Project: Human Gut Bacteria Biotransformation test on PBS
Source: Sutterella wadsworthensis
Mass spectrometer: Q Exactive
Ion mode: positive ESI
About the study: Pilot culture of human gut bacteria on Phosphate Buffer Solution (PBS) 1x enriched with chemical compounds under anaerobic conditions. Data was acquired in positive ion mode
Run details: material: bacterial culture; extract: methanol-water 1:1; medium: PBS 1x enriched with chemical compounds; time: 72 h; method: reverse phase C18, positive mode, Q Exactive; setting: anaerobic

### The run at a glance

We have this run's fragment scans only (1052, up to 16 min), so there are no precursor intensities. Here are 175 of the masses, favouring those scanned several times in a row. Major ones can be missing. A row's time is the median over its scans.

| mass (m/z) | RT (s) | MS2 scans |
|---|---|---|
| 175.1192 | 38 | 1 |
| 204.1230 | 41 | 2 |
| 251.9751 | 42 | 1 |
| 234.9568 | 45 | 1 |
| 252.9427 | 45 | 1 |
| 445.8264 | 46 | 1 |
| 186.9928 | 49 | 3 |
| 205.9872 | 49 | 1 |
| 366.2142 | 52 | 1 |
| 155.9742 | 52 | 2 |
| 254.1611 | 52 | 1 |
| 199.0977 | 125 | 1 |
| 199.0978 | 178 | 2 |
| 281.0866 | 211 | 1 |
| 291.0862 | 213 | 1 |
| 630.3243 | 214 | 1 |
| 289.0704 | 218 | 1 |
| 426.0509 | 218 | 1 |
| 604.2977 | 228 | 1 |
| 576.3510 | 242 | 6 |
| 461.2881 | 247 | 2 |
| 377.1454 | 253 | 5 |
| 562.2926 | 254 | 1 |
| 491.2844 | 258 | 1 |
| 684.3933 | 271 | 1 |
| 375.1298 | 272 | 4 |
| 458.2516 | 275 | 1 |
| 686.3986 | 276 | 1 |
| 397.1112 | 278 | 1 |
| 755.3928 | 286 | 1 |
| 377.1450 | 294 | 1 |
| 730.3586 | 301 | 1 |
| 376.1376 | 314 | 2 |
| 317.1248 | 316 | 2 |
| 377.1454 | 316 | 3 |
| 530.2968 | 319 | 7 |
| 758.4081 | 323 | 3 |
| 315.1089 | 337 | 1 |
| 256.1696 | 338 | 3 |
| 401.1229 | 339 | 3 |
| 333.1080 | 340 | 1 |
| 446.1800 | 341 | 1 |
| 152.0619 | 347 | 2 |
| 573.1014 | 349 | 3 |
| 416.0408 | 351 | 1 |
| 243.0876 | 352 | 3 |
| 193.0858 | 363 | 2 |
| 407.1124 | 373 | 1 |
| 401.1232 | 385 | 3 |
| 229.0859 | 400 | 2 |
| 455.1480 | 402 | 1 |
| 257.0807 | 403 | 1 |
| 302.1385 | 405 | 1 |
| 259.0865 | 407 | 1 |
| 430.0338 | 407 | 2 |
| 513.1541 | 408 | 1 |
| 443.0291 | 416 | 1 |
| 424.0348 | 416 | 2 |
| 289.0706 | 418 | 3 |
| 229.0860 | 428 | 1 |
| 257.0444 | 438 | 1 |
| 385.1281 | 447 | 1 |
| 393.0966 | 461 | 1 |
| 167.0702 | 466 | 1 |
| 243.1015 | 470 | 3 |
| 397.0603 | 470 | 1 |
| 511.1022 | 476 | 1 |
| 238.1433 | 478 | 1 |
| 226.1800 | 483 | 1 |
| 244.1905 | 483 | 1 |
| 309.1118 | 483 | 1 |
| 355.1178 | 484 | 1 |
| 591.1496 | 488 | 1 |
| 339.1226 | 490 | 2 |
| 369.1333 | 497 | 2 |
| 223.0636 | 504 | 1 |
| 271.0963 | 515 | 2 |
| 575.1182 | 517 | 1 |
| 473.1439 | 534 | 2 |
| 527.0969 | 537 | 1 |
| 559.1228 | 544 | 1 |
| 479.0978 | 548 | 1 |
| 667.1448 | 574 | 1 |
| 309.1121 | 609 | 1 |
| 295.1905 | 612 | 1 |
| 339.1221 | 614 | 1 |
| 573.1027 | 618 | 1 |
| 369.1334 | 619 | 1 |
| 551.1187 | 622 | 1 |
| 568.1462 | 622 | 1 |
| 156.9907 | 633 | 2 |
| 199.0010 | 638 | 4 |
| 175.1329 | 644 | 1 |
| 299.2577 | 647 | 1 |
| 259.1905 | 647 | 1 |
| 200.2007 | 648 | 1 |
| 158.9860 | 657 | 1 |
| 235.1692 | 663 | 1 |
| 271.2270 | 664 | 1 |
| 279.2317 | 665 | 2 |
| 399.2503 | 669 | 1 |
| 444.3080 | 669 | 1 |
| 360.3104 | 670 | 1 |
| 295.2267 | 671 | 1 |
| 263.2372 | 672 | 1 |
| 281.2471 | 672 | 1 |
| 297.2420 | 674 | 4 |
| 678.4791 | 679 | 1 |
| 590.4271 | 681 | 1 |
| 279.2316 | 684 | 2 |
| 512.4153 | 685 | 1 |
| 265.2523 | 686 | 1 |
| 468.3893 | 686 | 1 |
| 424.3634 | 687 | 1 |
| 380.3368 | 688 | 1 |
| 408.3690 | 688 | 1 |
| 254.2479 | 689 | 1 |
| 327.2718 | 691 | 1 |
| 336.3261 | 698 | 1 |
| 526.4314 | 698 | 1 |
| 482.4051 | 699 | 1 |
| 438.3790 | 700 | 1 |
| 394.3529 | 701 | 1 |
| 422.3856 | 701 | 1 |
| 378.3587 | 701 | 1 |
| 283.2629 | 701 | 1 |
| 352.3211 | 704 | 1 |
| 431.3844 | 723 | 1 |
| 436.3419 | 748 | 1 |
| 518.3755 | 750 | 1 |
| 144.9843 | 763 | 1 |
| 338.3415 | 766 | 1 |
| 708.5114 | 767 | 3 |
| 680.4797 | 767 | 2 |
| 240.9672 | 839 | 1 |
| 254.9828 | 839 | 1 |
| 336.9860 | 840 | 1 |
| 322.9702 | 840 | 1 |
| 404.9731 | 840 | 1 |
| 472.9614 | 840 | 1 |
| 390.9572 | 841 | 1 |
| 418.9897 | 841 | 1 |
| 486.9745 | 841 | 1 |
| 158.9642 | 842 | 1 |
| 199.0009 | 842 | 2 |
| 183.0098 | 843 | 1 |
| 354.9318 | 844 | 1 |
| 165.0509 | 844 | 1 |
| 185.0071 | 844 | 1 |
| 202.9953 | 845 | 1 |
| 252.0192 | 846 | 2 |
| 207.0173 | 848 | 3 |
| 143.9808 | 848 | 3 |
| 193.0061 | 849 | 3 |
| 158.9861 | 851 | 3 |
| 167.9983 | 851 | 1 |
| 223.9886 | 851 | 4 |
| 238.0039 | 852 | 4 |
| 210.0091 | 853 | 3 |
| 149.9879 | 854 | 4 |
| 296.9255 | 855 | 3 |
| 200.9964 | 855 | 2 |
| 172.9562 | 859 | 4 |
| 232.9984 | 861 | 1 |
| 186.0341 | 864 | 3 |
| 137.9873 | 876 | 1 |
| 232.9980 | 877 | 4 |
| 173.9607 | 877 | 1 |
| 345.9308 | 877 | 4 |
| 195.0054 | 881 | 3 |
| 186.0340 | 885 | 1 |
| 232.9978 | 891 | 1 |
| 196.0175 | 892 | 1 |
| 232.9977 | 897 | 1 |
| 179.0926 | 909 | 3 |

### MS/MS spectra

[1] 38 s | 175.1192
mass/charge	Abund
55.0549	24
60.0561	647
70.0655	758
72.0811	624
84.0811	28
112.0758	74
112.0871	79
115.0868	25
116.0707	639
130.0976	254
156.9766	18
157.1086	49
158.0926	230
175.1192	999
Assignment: Arginine, C6H14N4O2, [M+H]+, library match (level 2). SMILES N=C(N)NCCCC(N)C(=O)O. Class: Organic acids and derivatives > Carboxylic acids and derivatives.
Annotated peaks: m/z 70.0655 C4H8N+ | m/z 72.0811 C4H10N+ | m/z 112.0871 C5H10N3+ | m/z 115.0868 C5H11N2O+ | m/z 116.0707 C5H10NO2+ (*CCCC(N)C(=O)O) | m/z 130.0976 C5H12N3O+ | m/z 157.1086 C6H13N4O+ | m/z 158.0926 C6H12N3O2+ | m/z 175.1192 C6H15N4O2+ (precursor)

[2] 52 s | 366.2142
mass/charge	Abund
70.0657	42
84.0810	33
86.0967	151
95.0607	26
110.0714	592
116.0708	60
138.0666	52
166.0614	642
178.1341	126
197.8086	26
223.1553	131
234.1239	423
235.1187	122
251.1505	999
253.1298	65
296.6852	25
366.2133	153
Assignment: [M+H]+ of C17H27N5O4; a weak lead is CC(C)CC(N)C(=O)NC(Cc1cnc[nH]1)C(=O)N1CCCC1C(=O)O or something close to it. Confidence 0.52.
Chance of each structure for C17H27N5O4 [M+H]+: CC(C)CC(N)C(=O)NC(Cc1cnc[nH]1)C(=O)N1CCCC1C(=O)O: 0.39 | CCC(C)C(N)C(=O)NC(Cc1cnc[nH]1)C(=O)N1CCCC1C(=O)O: 0.17 | something else: 0.44
Annotated peaks: m/z 70.0657 C4H8N+ | m/z 86.0967 C5H12N+ | m/z 110.0714 C5H8N3+ | m/z 116.0708 C5H10NO2+ | m/z 138.0666 C6H8N3O+ | m/z 166.0614 C7H8N3O2+ | m/z 178.1341 C10H16N3+ | m/z 223.1553 C11H19N4O+ | m/z 234.1239 C12H16N3O2+ | m/z 235.1187 C11H15N4O2+ | m/z 251.1505 C12H19N4O2+ | m/z 253.1298 C11H17N4O3+ | m/z 366.2133 C17H28N5O4+ (precursor)

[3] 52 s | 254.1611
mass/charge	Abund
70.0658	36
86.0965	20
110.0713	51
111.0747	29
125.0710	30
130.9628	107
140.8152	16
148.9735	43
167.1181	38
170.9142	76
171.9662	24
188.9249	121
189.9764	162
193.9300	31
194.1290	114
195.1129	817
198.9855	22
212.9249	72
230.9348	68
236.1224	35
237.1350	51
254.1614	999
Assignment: [M+H]+ of C11H19N5O2; a weak lead is Verpacamide A, NC(N)=NCCCC1NC(=O)C2CCCN2C1=O or something close to it. Confidence 0.69. Class: Carboxylic acids and derivatives.
Annotated peaks: m/z 70.0658 C4H8N+ | m/z 110.0713 C5H8N3+ | m/z 167.1181 C9H15N2O+ | m/z 194.1290 C10H16N3O+ | m/z 195.1129 C10H15N2O2+ | m/z 237.1350 C11H17N4O2+ | m/z 254.1614 C11H20N5O2+ (precursor)

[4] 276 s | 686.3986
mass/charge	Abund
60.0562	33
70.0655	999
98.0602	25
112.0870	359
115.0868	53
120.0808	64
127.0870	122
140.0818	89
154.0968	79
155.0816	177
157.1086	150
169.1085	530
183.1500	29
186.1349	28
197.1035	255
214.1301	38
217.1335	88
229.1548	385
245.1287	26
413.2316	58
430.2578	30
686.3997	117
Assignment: [M+H]+ of C33H51N9O7; a weak lead is CCC(C)C(NC(=O)C1CCCN1C(=O)C(Cc1ccccc1)NC(=O)C1CCCN1C(=O)CNC(=O)C(N)CCCNC(=N)N)C(=O)O or something close to it. Confidence 0.67. Class: Polypeptides.
Annotated peaks: m/z 70.0655 C4H8N+ | m/z 112.0870 C5H10N3+ | m/z 115.0868 C5H11N2O+ | m/z 120.0808 C8H10N+ | m/z 127.0870 C6H11N2O+ | m/z 140.0818 C6H10N3O+ | m/z 154.0968 C7H12N3O+ | m/z 155.0816 C7H11N2O2+ | m/z 157.1086 C6H13N4O+ | m/z 169.1085 C7H13N4O+ | m/z 197.1035 C8H13N4O2+ | m/z 217.1335 C13H17N2O+ | m/z 229.1548 C11H21N2O3+ | m/z 413.2316 C25H33O5+ | m/z 686.3997 C33H52N9O7+ (precursor)

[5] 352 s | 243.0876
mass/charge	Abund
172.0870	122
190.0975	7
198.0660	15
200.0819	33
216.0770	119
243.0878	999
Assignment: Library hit: lumichrome; C12H10N4O2; [M+H]+; Cc1cc2nc3nc(O)nc(O)c3nc2cc1C. Compound class: Pteridines and derivatives.
Annotated peaks: m/z 172.0870 C10H10N3+ | m/z 198.0660 C11H8N3O+ | m/z 200.0819 C11H10N3O+ | m/z 216.0770 C11H10N3O2+ | m/z 243.0878 C12H11N4O2+ (precursor)

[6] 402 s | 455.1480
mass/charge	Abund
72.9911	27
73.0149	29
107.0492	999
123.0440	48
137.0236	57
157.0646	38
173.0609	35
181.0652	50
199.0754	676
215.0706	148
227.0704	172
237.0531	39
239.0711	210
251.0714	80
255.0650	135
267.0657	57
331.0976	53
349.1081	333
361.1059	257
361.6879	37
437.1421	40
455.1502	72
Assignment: Level 2: epsilon-viniferin | C28H22O6 | [M+H]+ | Oc1ccc(C=Cc2cc(O)cc3c2C(c2cc(O)cc(O)c2)C(c2ccc(O)cc2)O3)cc1. Class: Phenylpropanoids and polyketides / 2-arylbenzofuran flavonoids.
Annotated peaks: m/z 107.0492 C7H7O+ | m/z 123.0440 C7H7O2+ | m/z 137.0236 C7H5O3+ | m/z 199.0754 C13H11O2+ | m/z 215.0706 C13H11O3+ | m/z 227.0704 C14H11O3+ | m/z 239.0711 C15H11O3+ | m/z 251.0714 C16H11O3+ | m/z 255.0650 C15H11O4+ | m/z 267.0657 C16H11O4+ | m/z 349.1081 C21H17O5+ | m/z 455.1502 C28H23O6+ (precursor)

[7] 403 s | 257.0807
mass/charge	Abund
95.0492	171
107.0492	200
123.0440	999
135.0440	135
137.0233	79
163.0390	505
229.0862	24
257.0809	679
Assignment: Putatively Dihydrodaidzein (C15H12O4, [M+H]+): O=C1c2ccc(O)cc2OCC1c1ccc(O)cc1. Compound class: Phenylpropanoids and polyketides / Isoflavonoids.
Annotated peaks: m/z 95.0492 C6H7O+ (*c1ccc(O)cc1) | m/z 107.0492 C7H7O+ | m/z 123.0440 C7H7O2+ | m/z 135.0440 C8H7O2+ | m/z 137.0233 C7H5O3+ | m/z 163.0390 C9H7O3+ (*C1COc2cc(O)ccc2C1=O) | m/z 229.0862 C14H13O3+ | m/z 257.0809 C15H13O4+ (precursor)

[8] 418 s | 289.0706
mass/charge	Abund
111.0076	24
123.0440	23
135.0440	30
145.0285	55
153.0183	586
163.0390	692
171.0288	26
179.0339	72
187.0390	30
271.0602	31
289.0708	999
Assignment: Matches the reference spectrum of Eriodictyol. Formula C15H12O6, ion [M+H]+, structure O=C1CC(c2ccc(O)c(O)c2)Oc2cc(O)cc(O)c21. Could also be O=C1c2cc(O)cc(O)c2OCC1c1ccc(O)c(O)c1. (Flavonoids).
Annotated peaks: m/z 111.0076 C5H3O3+ | m/z 123.0440 C7H7O2+ | m/z 135.0440 C8H7O2+ | m/z 145.0285 C9H5O2+ | m/z 153.0183 C7H5O4+ | m/z 163.0390 C9H7O3+ | m/z 171.0288 C7H7O5+ | m/z 179.0339 C9H7O4+ | m/z 187.0390 C11H7O3+ | m/z 271.0602 C15H11O5+ | m/z 289.0708 C15H13O6+ (precursor)

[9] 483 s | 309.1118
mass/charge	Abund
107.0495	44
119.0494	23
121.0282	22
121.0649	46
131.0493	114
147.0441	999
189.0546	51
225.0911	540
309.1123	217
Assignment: [M+H]+, C19H16O4, O=C(C=Cc1ccc(O)cc1)CC(=O)C=Cc1ccc(O)cc1, Bisdemethoxycurcumin [level 2] Ambiguous: 5-hydroxy-1,7-bis(4-hydroxyphenyl)hepta-1,4,6-trien-3-one (O=C(C=Cc1ccc(O)cc1)C=C(O)C=Cc1ccc(O)cc1) fits too. Belongs to Diarylheptanoids.
Annotated peaks: m/z 107.0495 C7H7O+ | m/z 119.0494 C8H7O+ | m/z 121.0282 C7H5O2+ | m/z 121.0649 C8H9O+ | m/z 131.0493 C9H7O+ | m/z 147.0441 C9H7O2+ | m/z 189.0546 C11H9O3+ | m/z 225.0911 C15H13O2+ | m/z 309.1123 C19H17O4+ (precursor)

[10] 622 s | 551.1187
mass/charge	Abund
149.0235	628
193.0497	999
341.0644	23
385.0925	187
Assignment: Likely O=C(O)c1ccc(C(=O)OCCOC(=O)c2ccc(C(=O)OCCOC(=O)c3ccc(C(=O)O)cc3)cc2)cc1 (C28H22O12, [M+H]+). Confidence 0.74. Class: Carboxylic acids and derivatives.
Chance of each structure for C28H22O12 [M+H]+: O=C(O)c1ccc(C(=O)OCCOC(=O)c2ccc(C(=O)OCCOC(=O)c3ccc(C(=O)O)cc3)cc2)cc1: 0.74 | something else: 0.26
Annotated peaks: m/z 149.0235 C8H5O3+ (*C(=O)c1ccc(C(=O)O)cc1) | m/z 193.0497 C10H9O4+ (*CCOC(=O)c1ccc(C(=O)O)cc1) | m/z 385.0925 C20H17O8+ (*CCOC(=O)c1ccc(C(=O)OCCOC(=O)c2ccc(C(=O)O)cc2)cc1)

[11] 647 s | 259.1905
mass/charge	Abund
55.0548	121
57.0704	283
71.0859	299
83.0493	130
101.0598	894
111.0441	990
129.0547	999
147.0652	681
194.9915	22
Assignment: [M+H]+ of C14H26O4; probably Mono(2-ethylhexyl) adipate, CCCCC(CC)COC(=O)CCCCC(=O)O or a near isomer. Confidence 0.83. Class: Fatty Acyls.
Chance of each structure for C14H26O4 [M+H]+: Mono(2-ethylhexyl) adipate, CCCCC(CC)COC(=O)CCCCC(=O)O: 0.40 | Diisobutyl adipate, CC(C)COC(=O)CCCCC(=O)OCC(C)C: 0.04 | something else: 0.56
Annotated peaks: m/z 55.0548 C4H7+ | m/z 57.0704 C4H9+ | m/z 71.0859 C5H11+ | m/z 83.0493 C5H7O+ | m/z 101.0598 C5H9O2+ | m/z 111.0441 C6H7O2+ | m/z 129.0547 C6H9O3+ | m/z 147.0652 C6H11O4+

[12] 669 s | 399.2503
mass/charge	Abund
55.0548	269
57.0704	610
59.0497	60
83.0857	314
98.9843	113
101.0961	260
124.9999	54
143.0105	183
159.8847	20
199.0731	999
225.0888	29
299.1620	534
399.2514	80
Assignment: Best structure, with high confidence: Tri(butoxyethyl)phosphate, CCCCOCCOP(=O)(OCCOCCCC)OCCOCCCC (C18H39O7P, [M+H]+). Confidence 0.97. Class: Organic phosphoric acids and derivatives.
Chance of each structure for C18H39O7P [M+H]+: Tri(butoxyethyl)phosphate, CCCCOCCOP(=O)(OCCOCCCC)OCCOCCCC: 0.97 | something else: 0.03
Annotated peaks: m/z 55.0548 C4H7+ | m/z 57.0704 C4H9+ (*CCCC) | m/z 59.0497 C3H7O+ | m/z 83.0857 C6H11+ | m/z 98.9843 H4O4P+ | m/z 101.0961 C6H13O+ (*CCOCCCC) | m/z 124.9999 C2H6O4P+ | m/z 143.0105 C2H8O5P+ | m/z 199.0731 C6H16O5P+ | m/z 299.1620 C12H28O6P+ (*OP(=O)(OCCOCCCC)OCCOCCCC) | m/z 399.2514 C18H40O7P+ (precursor)

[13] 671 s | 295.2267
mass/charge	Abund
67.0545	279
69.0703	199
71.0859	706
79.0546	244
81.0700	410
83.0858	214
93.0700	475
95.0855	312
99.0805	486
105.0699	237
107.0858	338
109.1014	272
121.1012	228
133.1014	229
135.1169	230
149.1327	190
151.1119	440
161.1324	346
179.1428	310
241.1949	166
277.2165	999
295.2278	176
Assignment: Tentatively the lipid FA 18:3;O (C18H30O3, [M+H]+). Confidence 0.54.
Annotated peaks: m/z 67.0545 C5H7+ | m/z 69.0703 C5H9+ | m/z 71.0859 C5H11+ | m/z 79.0546 C6H7+ | m/z 81.0700 C6H9+ | m/z 83.0858 C6H11+ | m/z 93.0700 C7H9+ | m/z 95.0855 C7H11+ | m/z 99.0805 C6H11O+ | m/z 105.0699 C8H9+ | m/z 107.0858 C8H11+ | m/z 109.1014 C8H13+ | m/z 121.1012 C9H13+ | m/z 133.1014 C10H13+ | m/z 135.1169 C10H15+ | m/z 149.1327 C11H17+ | m/z 151.1119 C10H15O+ | m/z 161.1324 C12H17+ | m/z 179.1428 C12H19O+ | m/z 241.1949 C18H25+ | m/z 277.2165 C18H29O2+ | m/z 295.2278 C18H31O3+ (precursor)

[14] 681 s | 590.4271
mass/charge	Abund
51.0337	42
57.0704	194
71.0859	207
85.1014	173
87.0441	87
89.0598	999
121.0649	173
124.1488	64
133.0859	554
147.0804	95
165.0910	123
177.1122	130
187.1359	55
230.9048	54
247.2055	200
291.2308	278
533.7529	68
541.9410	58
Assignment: [M+NH4]+ of C31H56O9; a weak lead is CCCCCCCCCc1ccc(OCCOCCOCCOCCOCCOCCOCCOCCO)cc1 or something close to it. Confidence 0.53. Class: Phenol ethers.
Chance of each structure for C31H56O9 [M+NH4]+: CCCCCCCCCc1ccc(OCCOCCOCCOCCOCCOCCOCCOCCO)cc1: 0.42 | CCCCCCC(C)(C)c1ccc(OCCOCCOCCOCCOCCOCCOCCOCCO)cc1: 0.07 | CCC(C)CCC(CC)c1ccc(OCCOCCOCCOCCOCCOCCOCCOCCO)cc1: 0.03 | something else: 0.48
Annotated peaks: m/z 57.0704 C4H9+ | m/z 71.0859 C5H11+ | m/z 85.1014 C6H13+ | m/z 87.0441 C4H7O2+ | m/z 121.0649 C8H9O+ | m/z 147.0804 C10H11O+ | m/z 165.0910 C10H13O2+ | m/z 247.2055 C17H27O+

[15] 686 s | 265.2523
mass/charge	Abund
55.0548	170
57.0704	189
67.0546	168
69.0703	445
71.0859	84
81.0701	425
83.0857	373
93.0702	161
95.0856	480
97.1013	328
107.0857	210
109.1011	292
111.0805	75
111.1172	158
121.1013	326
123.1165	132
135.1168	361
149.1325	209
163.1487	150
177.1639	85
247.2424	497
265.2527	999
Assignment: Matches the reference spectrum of FA 18:1: C18H34O2, ion [M+H-H2O]+. Belongs to fatty acid.
Annotated peaks: m/z 55.0548 C4H7+ | m/z 57.0704 C4H9+ | m/z 67.0546 C5H7+ | m/z 69.0703 C5H9+ | m/z 71.0859 C5H11+ | m/z 81.0701 C6H9+ | m/z 83.0857 C6H11+ | m/z 93.0702 C7H9+ | m/z 95.0856 C7H11+ | m/z 97.1013 C7H13+ | m/z 107.0857 C8H11+ | m/z 109.1011 C8H13+ | m/z 111.0805 C7H11O+ | m/z 111.1172 C8H15+ | m/z 121.1013 C9H13+ | m/z 123.1165 C9H15+ | m/z 135.1168 C10H15+ | m/z 149.1325 C11H17+ | m/z 163.1487 C12H19+ | m/z 177.1639 C13H21+ | m/z 247.2424 C18H31+ | m/z 265.2527 C18H33O+ (precursor)

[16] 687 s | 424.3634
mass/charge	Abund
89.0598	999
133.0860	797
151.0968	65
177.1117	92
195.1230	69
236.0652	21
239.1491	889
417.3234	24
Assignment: [M+NH4]+ of C22H46O6; probably Laureth-5, CCCCCCCCCCCCOCCOCCOCCOCCOCCO or a near isomer. Confidence 0.78. Class: Organooxygen compounds.
Chance of each structure for C22H46O6 [M+NH4]+: Laureth-5, CCCCCCCCCCCCOCCOCCOCCOCCOCCO: 0.49 | CCCCCCCCCCC(C)OCCOCCOCCOCCOCCO: 0.17 | CCCCCCCCCC(CC)OCCOCCOCCOCCOCCO: 0.09 | CCCCCCCC(CCCC)OCCOCCOCCOCCOCCO: 0.04 | something else: 0.21
Annotated peaks: m/z 151.0968 C6H15O4+ | m/z 195.1230 C8H19O5+ | m/z 239.1491 C10H23O6+

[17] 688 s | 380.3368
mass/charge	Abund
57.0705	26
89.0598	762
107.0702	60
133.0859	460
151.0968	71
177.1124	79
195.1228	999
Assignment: [M+NH4]+ of C20H42O5; a weak lead is 3,6,9,12-Tetraoxatetracosan-1-ol, CCCCCCCCCCCCOCCOCCOCCOCCO or something close to it. Confidence 0.69. Class: Organooxygen compounds.
Annotated peaks: m/z 107.0702 C4H11O3+ | m/z 151.0968 C6H15O4+ | m/z 195.1228 C8H19O5+

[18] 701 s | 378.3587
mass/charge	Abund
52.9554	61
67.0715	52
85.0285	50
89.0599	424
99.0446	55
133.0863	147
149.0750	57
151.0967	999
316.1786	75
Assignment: [M+NH4]+ of C21H44O4; a weak lead is 2-[2-(2-pentadecoxyethoxy)ethoxy]ethanol, CCCCCCCCCCCCCCCOCCOCCOCCO or something close to it. Confidence 0.62. Class: Organooxygen compounds.
Annotated peaks: m/z 85.0285 C4H5O2+ | m/z 99.0446 C5H7O2+ | m/z 151.0967 C6H15O4+

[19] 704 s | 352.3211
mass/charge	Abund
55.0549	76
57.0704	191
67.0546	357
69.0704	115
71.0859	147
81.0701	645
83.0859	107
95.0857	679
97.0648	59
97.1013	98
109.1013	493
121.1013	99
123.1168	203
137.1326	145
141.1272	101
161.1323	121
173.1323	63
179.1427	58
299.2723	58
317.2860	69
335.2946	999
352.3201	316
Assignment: Tentatively the lipid FA 22:3 (C22H38O2, [M+NH4]+). Confidence 0.51.
Annotated peaks: m/z 55.0549 C4H7+ | m/z 57.0704 C4H9+ | m/z 67.0546 C5H7+ | m/z 69.0704 C5H9+ | m/z 71.0859 C5H11+ | m/z 81.0701 C6H9+ | m/z 83.0859 C6H11+ | m/z 95.0857 C7H11+ | m/z 97.0648 C6H9O+ | m/z 97.1013 C7H13+ | m/z 109.1013 C8H13+ | m/z 121.1013 C9H13+ | m/z 123.1168 C9H15+ | m/z 137.1326 C10H17+ | m/z 141.1272 C9H17O+ | m/z 161.1323 C12H17+ | m/z 173.1323 C13H17+ | m/z 179.1427 C12H19O+ | m/z 335.2946 C22H39O2+ | m/z 352.3201 C22H42NO2+ (precursor)

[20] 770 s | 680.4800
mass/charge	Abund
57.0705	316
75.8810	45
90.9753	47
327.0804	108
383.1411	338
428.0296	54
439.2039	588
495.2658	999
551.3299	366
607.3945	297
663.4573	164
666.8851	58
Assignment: Likely Tris(2,4-di-tert-butylphenyl)phosphate, CC(C)(C)c1ccc(OP(=O)(Oc2ccc(C(C)(C)C)cc2C(C)(C)C)Oc2ccc(C(C)(C)C)cc2C(C)(C)C)c(C(C)(C)C)c1 (C42H63O4P, [M+NH4]+). Confidence 0.84. Class: Organic phosphoric acids and derivatives.
Chance of each structure for C42H63O4P [M+NH4]+: Tris(2,4-di-tert-butylphenyl)phosphate, CC(C)(C)c1ccc(OP(=O)(Oc2ccc(C(C)(C)C)cc2C(C)(C)C)Oc2ccc(C(C)(C)C)cc2C(C)(C)C)c(C(C)(C)C)c1: 0.84 | something else: 0.16
Annotated peaks: m/z 57.0705 C4H9+ (*C(C)(C)C) | m/z 383.1411 C22H24O4P+ | m/z 439.2039 C26H32O4P+ | m/z 495.2658 C30H40O4P+ | m/z 551.3299 C34H48O4P+

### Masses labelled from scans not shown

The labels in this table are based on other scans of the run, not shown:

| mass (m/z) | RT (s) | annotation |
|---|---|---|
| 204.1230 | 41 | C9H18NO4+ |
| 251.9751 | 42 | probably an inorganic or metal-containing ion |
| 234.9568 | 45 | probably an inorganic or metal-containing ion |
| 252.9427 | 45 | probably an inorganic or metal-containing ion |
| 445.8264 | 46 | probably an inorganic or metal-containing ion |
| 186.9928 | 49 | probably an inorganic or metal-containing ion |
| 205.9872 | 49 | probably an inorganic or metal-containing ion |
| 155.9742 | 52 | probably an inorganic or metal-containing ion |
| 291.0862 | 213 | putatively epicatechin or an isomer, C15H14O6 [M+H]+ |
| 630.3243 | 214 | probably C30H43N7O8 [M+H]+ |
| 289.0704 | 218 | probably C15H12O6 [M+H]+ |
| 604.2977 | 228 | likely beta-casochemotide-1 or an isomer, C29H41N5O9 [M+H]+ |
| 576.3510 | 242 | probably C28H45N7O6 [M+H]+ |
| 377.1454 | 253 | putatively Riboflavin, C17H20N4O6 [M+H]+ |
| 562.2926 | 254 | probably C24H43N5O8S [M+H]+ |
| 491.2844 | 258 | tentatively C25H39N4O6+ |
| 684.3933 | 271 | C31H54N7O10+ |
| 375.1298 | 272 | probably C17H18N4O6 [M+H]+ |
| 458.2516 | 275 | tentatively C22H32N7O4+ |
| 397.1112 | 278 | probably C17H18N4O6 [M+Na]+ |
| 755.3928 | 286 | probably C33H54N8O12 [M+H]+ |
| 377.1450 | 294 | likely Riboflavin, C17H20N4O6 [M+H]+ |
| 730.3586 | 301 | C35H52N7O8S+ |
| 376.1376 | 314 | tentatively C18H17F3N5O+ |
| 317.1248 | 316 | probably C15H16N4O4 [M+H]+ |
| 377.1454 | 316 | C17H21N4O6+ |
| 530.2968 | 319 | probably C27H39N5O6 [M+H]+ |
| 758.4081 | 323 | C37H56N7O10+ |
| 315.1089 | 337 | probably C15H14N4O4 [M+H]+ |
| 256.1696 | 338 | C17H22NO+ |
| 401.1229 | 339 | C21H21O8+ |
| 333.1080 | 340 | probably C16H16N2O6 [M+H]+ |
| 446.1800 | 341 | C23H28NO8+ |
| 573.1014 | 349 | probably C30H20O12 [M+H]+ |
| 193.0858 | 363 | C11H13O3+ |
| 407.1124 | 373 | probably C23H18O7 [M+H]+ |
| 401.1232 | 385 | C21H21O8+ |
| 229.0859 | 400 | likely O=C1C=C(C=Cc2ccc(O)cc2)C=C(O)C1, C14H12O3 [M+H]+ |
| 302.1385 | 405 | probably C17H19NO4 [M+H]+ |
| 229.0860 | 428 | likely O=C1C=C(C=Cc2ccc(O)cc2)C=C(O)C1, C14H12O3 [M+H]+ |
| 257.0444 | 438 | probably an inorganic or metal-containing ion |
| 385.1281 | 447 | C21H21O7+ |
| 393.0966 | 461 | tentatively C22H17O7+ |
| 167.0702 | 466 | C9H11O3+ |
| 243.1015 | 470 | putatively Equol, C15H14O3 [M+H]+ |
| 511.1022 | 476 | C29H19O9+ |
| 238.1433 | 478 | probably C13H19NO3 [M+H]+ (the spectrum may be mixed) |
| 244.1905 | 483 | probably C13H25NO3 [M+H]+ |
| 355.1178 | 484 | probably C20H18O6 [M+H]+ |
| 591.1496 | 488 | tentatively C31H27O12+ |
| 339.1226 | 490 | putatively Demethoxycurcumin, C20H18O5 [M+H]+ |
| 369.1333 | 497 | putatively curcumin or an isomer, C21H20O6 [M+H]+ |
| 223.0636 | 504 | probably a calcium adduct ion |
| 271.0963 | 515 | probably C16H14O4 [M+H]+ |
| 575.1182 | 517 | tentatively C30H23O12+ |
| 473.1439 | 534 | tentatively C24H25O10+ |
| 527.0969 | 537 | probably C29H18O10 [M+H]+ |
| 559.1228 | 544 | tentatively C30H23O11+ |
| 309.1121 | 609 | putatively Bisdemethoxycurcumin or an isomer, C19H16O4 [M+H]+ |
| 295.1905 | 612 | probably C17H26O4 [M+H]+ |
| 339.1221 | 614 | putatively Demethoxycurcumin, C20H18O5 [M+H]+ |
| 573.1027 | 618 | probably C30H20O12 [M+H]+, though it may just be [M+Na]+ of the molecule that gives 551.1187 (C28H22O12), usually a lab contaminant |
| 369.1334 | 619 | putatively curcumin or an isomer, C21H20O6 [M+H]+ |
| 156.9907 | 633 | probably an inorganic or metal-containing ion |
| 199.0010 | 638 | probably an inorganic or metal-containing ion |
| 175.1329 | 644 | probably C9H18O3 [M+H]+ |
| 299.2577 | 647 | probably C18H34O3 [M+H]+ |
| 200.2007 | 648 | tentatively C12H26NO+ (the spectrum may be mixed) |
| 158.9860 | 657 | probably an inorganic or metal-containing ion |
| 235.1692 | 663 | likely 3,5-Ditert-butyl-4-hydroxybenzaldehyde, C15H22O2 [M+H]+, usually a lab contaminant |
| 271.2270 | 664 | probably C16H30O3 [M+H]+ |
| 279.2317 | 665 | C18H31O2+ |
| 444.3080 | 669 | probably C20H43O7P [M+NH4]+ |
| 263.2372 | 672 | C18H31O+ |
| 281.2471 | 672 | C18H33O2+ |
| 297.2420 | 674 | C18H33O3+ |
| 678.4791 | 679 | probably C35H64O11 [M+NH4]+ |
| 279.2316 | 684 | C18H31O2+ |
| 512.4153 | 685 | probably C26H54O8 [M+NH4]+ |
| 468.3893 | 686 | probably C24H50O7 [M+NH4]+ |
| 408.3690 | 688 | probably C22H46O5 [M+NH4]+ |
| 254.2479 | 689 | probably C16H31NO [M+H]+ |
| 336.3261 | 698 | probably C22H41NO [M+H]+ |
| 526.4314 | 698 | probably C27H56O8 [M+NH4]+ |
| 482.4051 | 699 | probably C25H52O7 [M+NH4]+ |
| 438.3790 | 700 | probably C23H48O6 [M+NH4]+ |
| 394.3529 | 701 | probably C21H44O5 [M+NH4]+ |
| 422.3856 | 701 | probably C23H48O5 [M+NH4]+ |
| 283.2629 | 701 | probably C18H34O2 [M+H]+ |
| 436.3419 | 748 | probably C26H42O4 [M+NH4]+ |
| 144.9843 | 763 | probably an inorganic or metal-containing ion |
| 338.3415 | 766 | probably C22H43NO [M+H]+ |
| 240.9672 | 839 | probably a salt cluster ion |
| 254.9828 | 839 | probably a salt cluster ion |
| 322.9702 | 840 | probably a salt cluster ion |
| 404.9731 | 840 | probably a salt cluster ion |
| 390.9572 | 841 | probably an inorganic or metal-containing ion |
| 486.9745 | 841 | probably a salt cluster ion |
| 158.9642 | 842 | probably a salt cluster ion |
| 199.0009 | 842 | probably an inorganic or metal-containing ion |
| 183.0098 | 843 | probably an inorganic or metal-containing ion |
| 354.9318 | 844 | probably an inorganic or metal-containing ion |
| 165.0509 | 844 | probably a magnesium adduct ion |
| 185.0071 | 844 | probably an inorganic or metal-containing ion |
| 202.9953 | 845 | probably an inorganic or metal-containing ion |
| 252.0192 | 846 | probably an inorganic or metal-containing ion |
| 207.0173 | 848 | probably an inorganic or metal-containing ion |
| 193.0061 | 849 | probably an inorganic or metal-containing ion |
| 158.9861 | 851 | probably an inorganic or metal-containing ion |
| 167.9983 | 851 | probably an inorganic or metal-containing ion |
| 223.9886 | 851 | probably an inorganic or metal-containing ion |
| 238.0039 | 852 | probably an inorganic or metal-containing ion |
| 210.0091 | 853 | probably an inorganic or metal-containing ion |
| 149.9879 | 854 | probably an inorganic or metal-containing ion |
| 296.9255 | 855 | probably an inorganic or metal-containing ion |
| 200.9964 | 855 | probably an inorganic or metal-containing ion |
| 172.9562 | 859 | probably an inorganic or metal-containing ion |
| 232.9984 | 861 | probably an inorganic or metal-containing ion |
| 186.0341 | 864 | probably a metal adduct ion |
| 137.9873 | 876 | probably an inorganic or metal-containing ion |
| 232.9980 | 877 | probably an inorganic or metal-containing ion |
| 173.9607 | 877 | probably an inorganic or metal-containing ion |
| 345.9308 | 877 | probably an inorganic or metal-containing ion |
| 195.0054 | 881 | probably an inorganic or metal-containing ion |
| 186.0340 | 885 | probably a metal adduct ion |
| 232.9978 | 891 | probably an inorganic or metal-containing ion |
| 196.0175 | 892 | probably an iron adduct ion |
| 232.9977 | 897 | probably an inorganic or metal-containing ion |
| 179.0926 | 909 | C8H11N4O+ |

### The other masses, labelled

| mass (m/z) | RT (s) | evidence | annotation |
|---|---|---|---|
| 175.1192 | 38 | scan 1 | putatively Arginine, C6H14N4O2 [M+H]+ |
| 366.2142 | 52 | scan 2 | tentatively CC(C)CC(N)C(=O)NC(Cc1cnc[nH]1)C(=O)N1CCCC1C(=O)O or an isomer, C17H27N5O4 [M+H]+ |
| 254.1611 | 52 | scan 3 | tentatively Verpacamide A or an isomer, C11H19N5O2 [M+H]+ |
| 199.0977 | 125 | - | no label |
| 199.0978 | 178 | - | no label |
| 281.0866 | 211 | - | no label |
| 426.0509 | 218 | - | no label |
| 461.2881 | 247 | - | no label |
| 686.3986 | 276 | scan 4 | tentatively CCC(C)C(NC(=O)C1CCCN1C(=O)C(Cc1ccccc1)NC(=O)C1CCCN1C(=O)CNC(=O)C(N)CCCNC(=N)N)C(=O)O or an isomer, C33H51N9O7 [M+H]+ |
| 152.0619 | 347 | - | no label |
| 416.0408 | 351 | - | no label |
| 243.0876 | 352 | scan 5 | putatively lumichrome, C12H10N4O2 [M+H]+ |
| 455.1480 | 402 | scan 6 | putatively epsilon-viniferin, C28H22O6 [M+H]+ |
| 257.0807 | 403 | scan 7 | putatively Dihydrodaidzein, C15H12O4 [M+H]+ |
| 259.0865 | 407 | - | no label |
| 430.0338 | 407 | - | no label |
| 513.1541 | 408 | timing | probably [2M+H]+ of the molecule that gives 257.0807 (putatively Dihydrodaidzein) |
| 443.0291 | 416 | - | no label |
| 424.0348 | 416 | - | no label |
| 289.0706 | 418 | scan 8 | putatively Eriodictyol or an isomer, C15H12O6 [M+H]+ |
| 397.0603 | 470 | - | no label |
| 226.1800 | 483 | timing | probably [M+H-H2O]+ of the molecule that gives 244.1905 (C13H25NO3) |
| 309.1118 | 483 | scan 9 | putatively Bisdemethoxycurcumin or an isomer, C19H16O4 [M+H]+ |
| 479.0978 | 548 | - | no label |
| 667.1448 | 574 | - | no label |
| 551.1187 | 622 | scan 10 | likely O=C(O)c1ccc(C(=O)OCCOC(=O)c2ccc(C(=O)OCCOC(=O)c3ccc(C(=O)O)cc3)cc2)cc1, C28H22O12 [M+H]+, usually a lab contaminant |
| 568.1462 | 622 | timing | probably [M+NH4]+ of the molecule that gives 551.1187 (C28H22O12), usually a lab contaminant |
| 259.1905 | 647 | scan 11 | likely Mono(2-ethylhexyl) adipate or an isomer, C14H26O4 [M+H]+, usually a lab contaminant |
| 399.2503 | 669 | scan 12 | Tri(butoxyethyl)phosphate, C18H39O7P [M+H]+, usually a lab contaminant |
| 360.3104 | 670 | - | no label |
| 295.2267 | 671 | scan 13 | tentatively FA 18:3;O, C18H30O3 [M+H]+ |
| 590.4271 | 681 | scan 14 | tentatively CCCCCCCCCc1ccc(OCCOCCOCCOCCOCCOCCOCCOCCO)cc1 or an isomer, C31H56O9 [M+NH4]+, usually a lab contaminant |
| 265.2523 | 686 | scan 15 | putatively FA 18:1, C18H34O2 [M+H-H2O]+ |
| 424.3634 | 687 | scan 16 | likely Laureth-5 or an isomer, C22H46O6 [M+NH4]+, usually a lab contaminant |
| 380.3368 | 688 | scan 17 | tentatively 3,6,9,12-Tetraoxatetracosan-1-ol or an isomer, C20H42O5 [M+NH4]+, usually a lab contaminant |
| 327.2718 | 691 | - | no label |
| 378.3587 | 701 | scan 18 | tentatively 2-[2-(2-pentadecoxyethoxy)ethoxy]ethanol or an isomer, C21H44O4 [M+NH4]+, usually a lab contaminant |
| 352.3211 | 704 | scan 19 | tentatively FA 22:3, C22H38O2 [M+NH4]+ |
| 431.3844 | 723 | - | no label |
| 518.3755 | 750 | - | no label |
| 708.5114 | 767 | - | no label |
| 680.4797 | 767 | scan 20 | likely Tris(2,4-di-tert-butylphenyl)phosphate, C42H63O4P [M+NH4]+, usually a lab contaminant |
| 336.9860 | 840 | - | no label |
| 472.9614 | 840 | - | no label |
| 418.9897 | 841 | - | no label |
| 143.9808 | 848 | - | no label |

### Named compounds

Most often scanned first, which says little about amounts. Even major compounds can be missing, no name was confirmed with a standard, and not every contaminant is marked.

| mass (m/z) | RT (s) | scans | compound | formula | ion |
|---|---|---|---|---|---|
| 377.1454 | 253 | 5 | putatively Riboflavin | C17H20N4O6 | [M+H]+ |
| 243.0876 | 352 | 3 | putatively lumichrome | C12H10N4O2 | [M+H]+ |
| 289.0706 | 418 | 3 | putatively Eriodictyol or an isomer | C15H12O6 | [M+H]+ |
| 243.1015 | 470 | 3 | putatively Equol | C15H14O3 | [M+H]+ |
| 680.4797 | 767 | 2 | likely Tris(2,4-di-tert-butylphenyl)phosphate, usually a lab contaminant | C42H63O4P | [M+NH4]+ |
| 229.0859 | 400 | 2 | likely O=C1C=C(C=Cc2ccc(O)cc2)C=C(O)C1 | C14H12O3 | [M+H]+ |
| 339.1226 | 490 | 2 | putatively Demethoxycurcumin | C20H18O5 | [M+H]+ |
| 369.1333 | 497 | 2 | putatively curcumin or an isomer | C21H20O6 | [M+H]+ |
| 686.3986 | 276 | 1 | tentatively CCC(C)C(NC(=O)C1CCCN1C(=O)C(Cc1ccccc1)NC(=O)C1CCCN1C(=O)CNC(=O)C(N)CCCNC(=N)N)C(=O)O or an isomer | C33H51N9O7 | [M+H]+ |
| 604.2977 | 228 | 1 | likely beta-casochemotide-1 or an isomer | C29H41N5O9 | [M+H]+ |
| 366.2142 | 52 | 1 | tentatively CC(C)CC(N)C(=O)NC(Cc1cnc[nH]1)C(=O)N1CCCC1C(=O)O or an isomer | C17H27N5O4 | [M+H]+ |
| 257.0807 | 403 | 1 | putatively Dihydrodaidzein | C15H12O4 | [M+H]+ |
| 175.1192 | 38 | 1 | putatively Arginine | C6H14N4O2 | [M+H]+ |
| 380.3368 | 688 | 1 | tentatively 3,6,9,12-Tetraoxatetracosan-1-ol or an isomer, usually a lab contaminant | C20H42O5 | [M+NH4]+ |
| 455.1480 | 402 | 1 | putatively epsilon-viniferin | C28H22O6 | [M+H]+ |
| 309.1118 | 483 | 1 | putatively Bisdemethoxycurcumin or an isomer | C19H16O4 | [M+H]+ |
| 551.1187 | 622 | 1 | likely O=C(O)c1ccc(C(=O)OCCOC(=O)c2ccc(C(=O)OCCOC(=O)c3ccc(C(=O)O)cc3)cc2)cc1, usually a lab contaminant | C28H22O12 | [M+H]+ |
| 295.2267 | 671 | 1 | tentatively FA 18:3;O | C18H30O3 | [M+H]+ |
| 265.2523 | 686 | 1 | putatively FA 18:1 | C18H34O2 | [M+H-H2O]+ |
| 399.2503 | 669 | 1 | Tri(butoxyethyl)phosphate, usually a lab contaminant | C18H39O7P | [M+H]+ |
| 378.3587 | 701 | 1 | tentatively 2-[2-(2-pentadecoxyethoxy)ethoxy]ethanol or an isomer, usually a lab contaminant | C21H44O4 | [M+NH4]+ |
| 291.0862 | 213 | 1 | putatively epicatechin or an isomer | C15H14O6 | [M+H]+ |
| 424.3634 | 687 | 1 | likely Laureth-5 or an isomer, usually a lab contaminant | C22H46O6 | [M+NH4]+ |
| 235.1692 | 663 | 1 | likely 3,5-Ditert-butyl-4-hydroxybenzaldehyde, usually a lab contaminant | C15H22O2 | [M+H]+ |
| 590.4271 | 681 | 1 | tentatively CCCCCCCCCc1ccc(OCCOCCOCCOCCOCCOCCOCCOCCO)cc1 or an isomer, usually a lab contaminant | C31H56O9 | [M+NH4]+ |
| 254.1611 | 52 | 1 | tentatively Verpacamide A or an isomer | C11H19N5O2 | [M+H]+ |
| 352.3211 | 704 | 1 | tentatively FA 22:3 | C22H38O2 | [M+NH4]+ |
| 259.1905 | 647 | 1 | likely Mono(2-ethylhexyl) adipate or an isomer, usually a lab contaminant | C14H26O4 | [M+H]+ |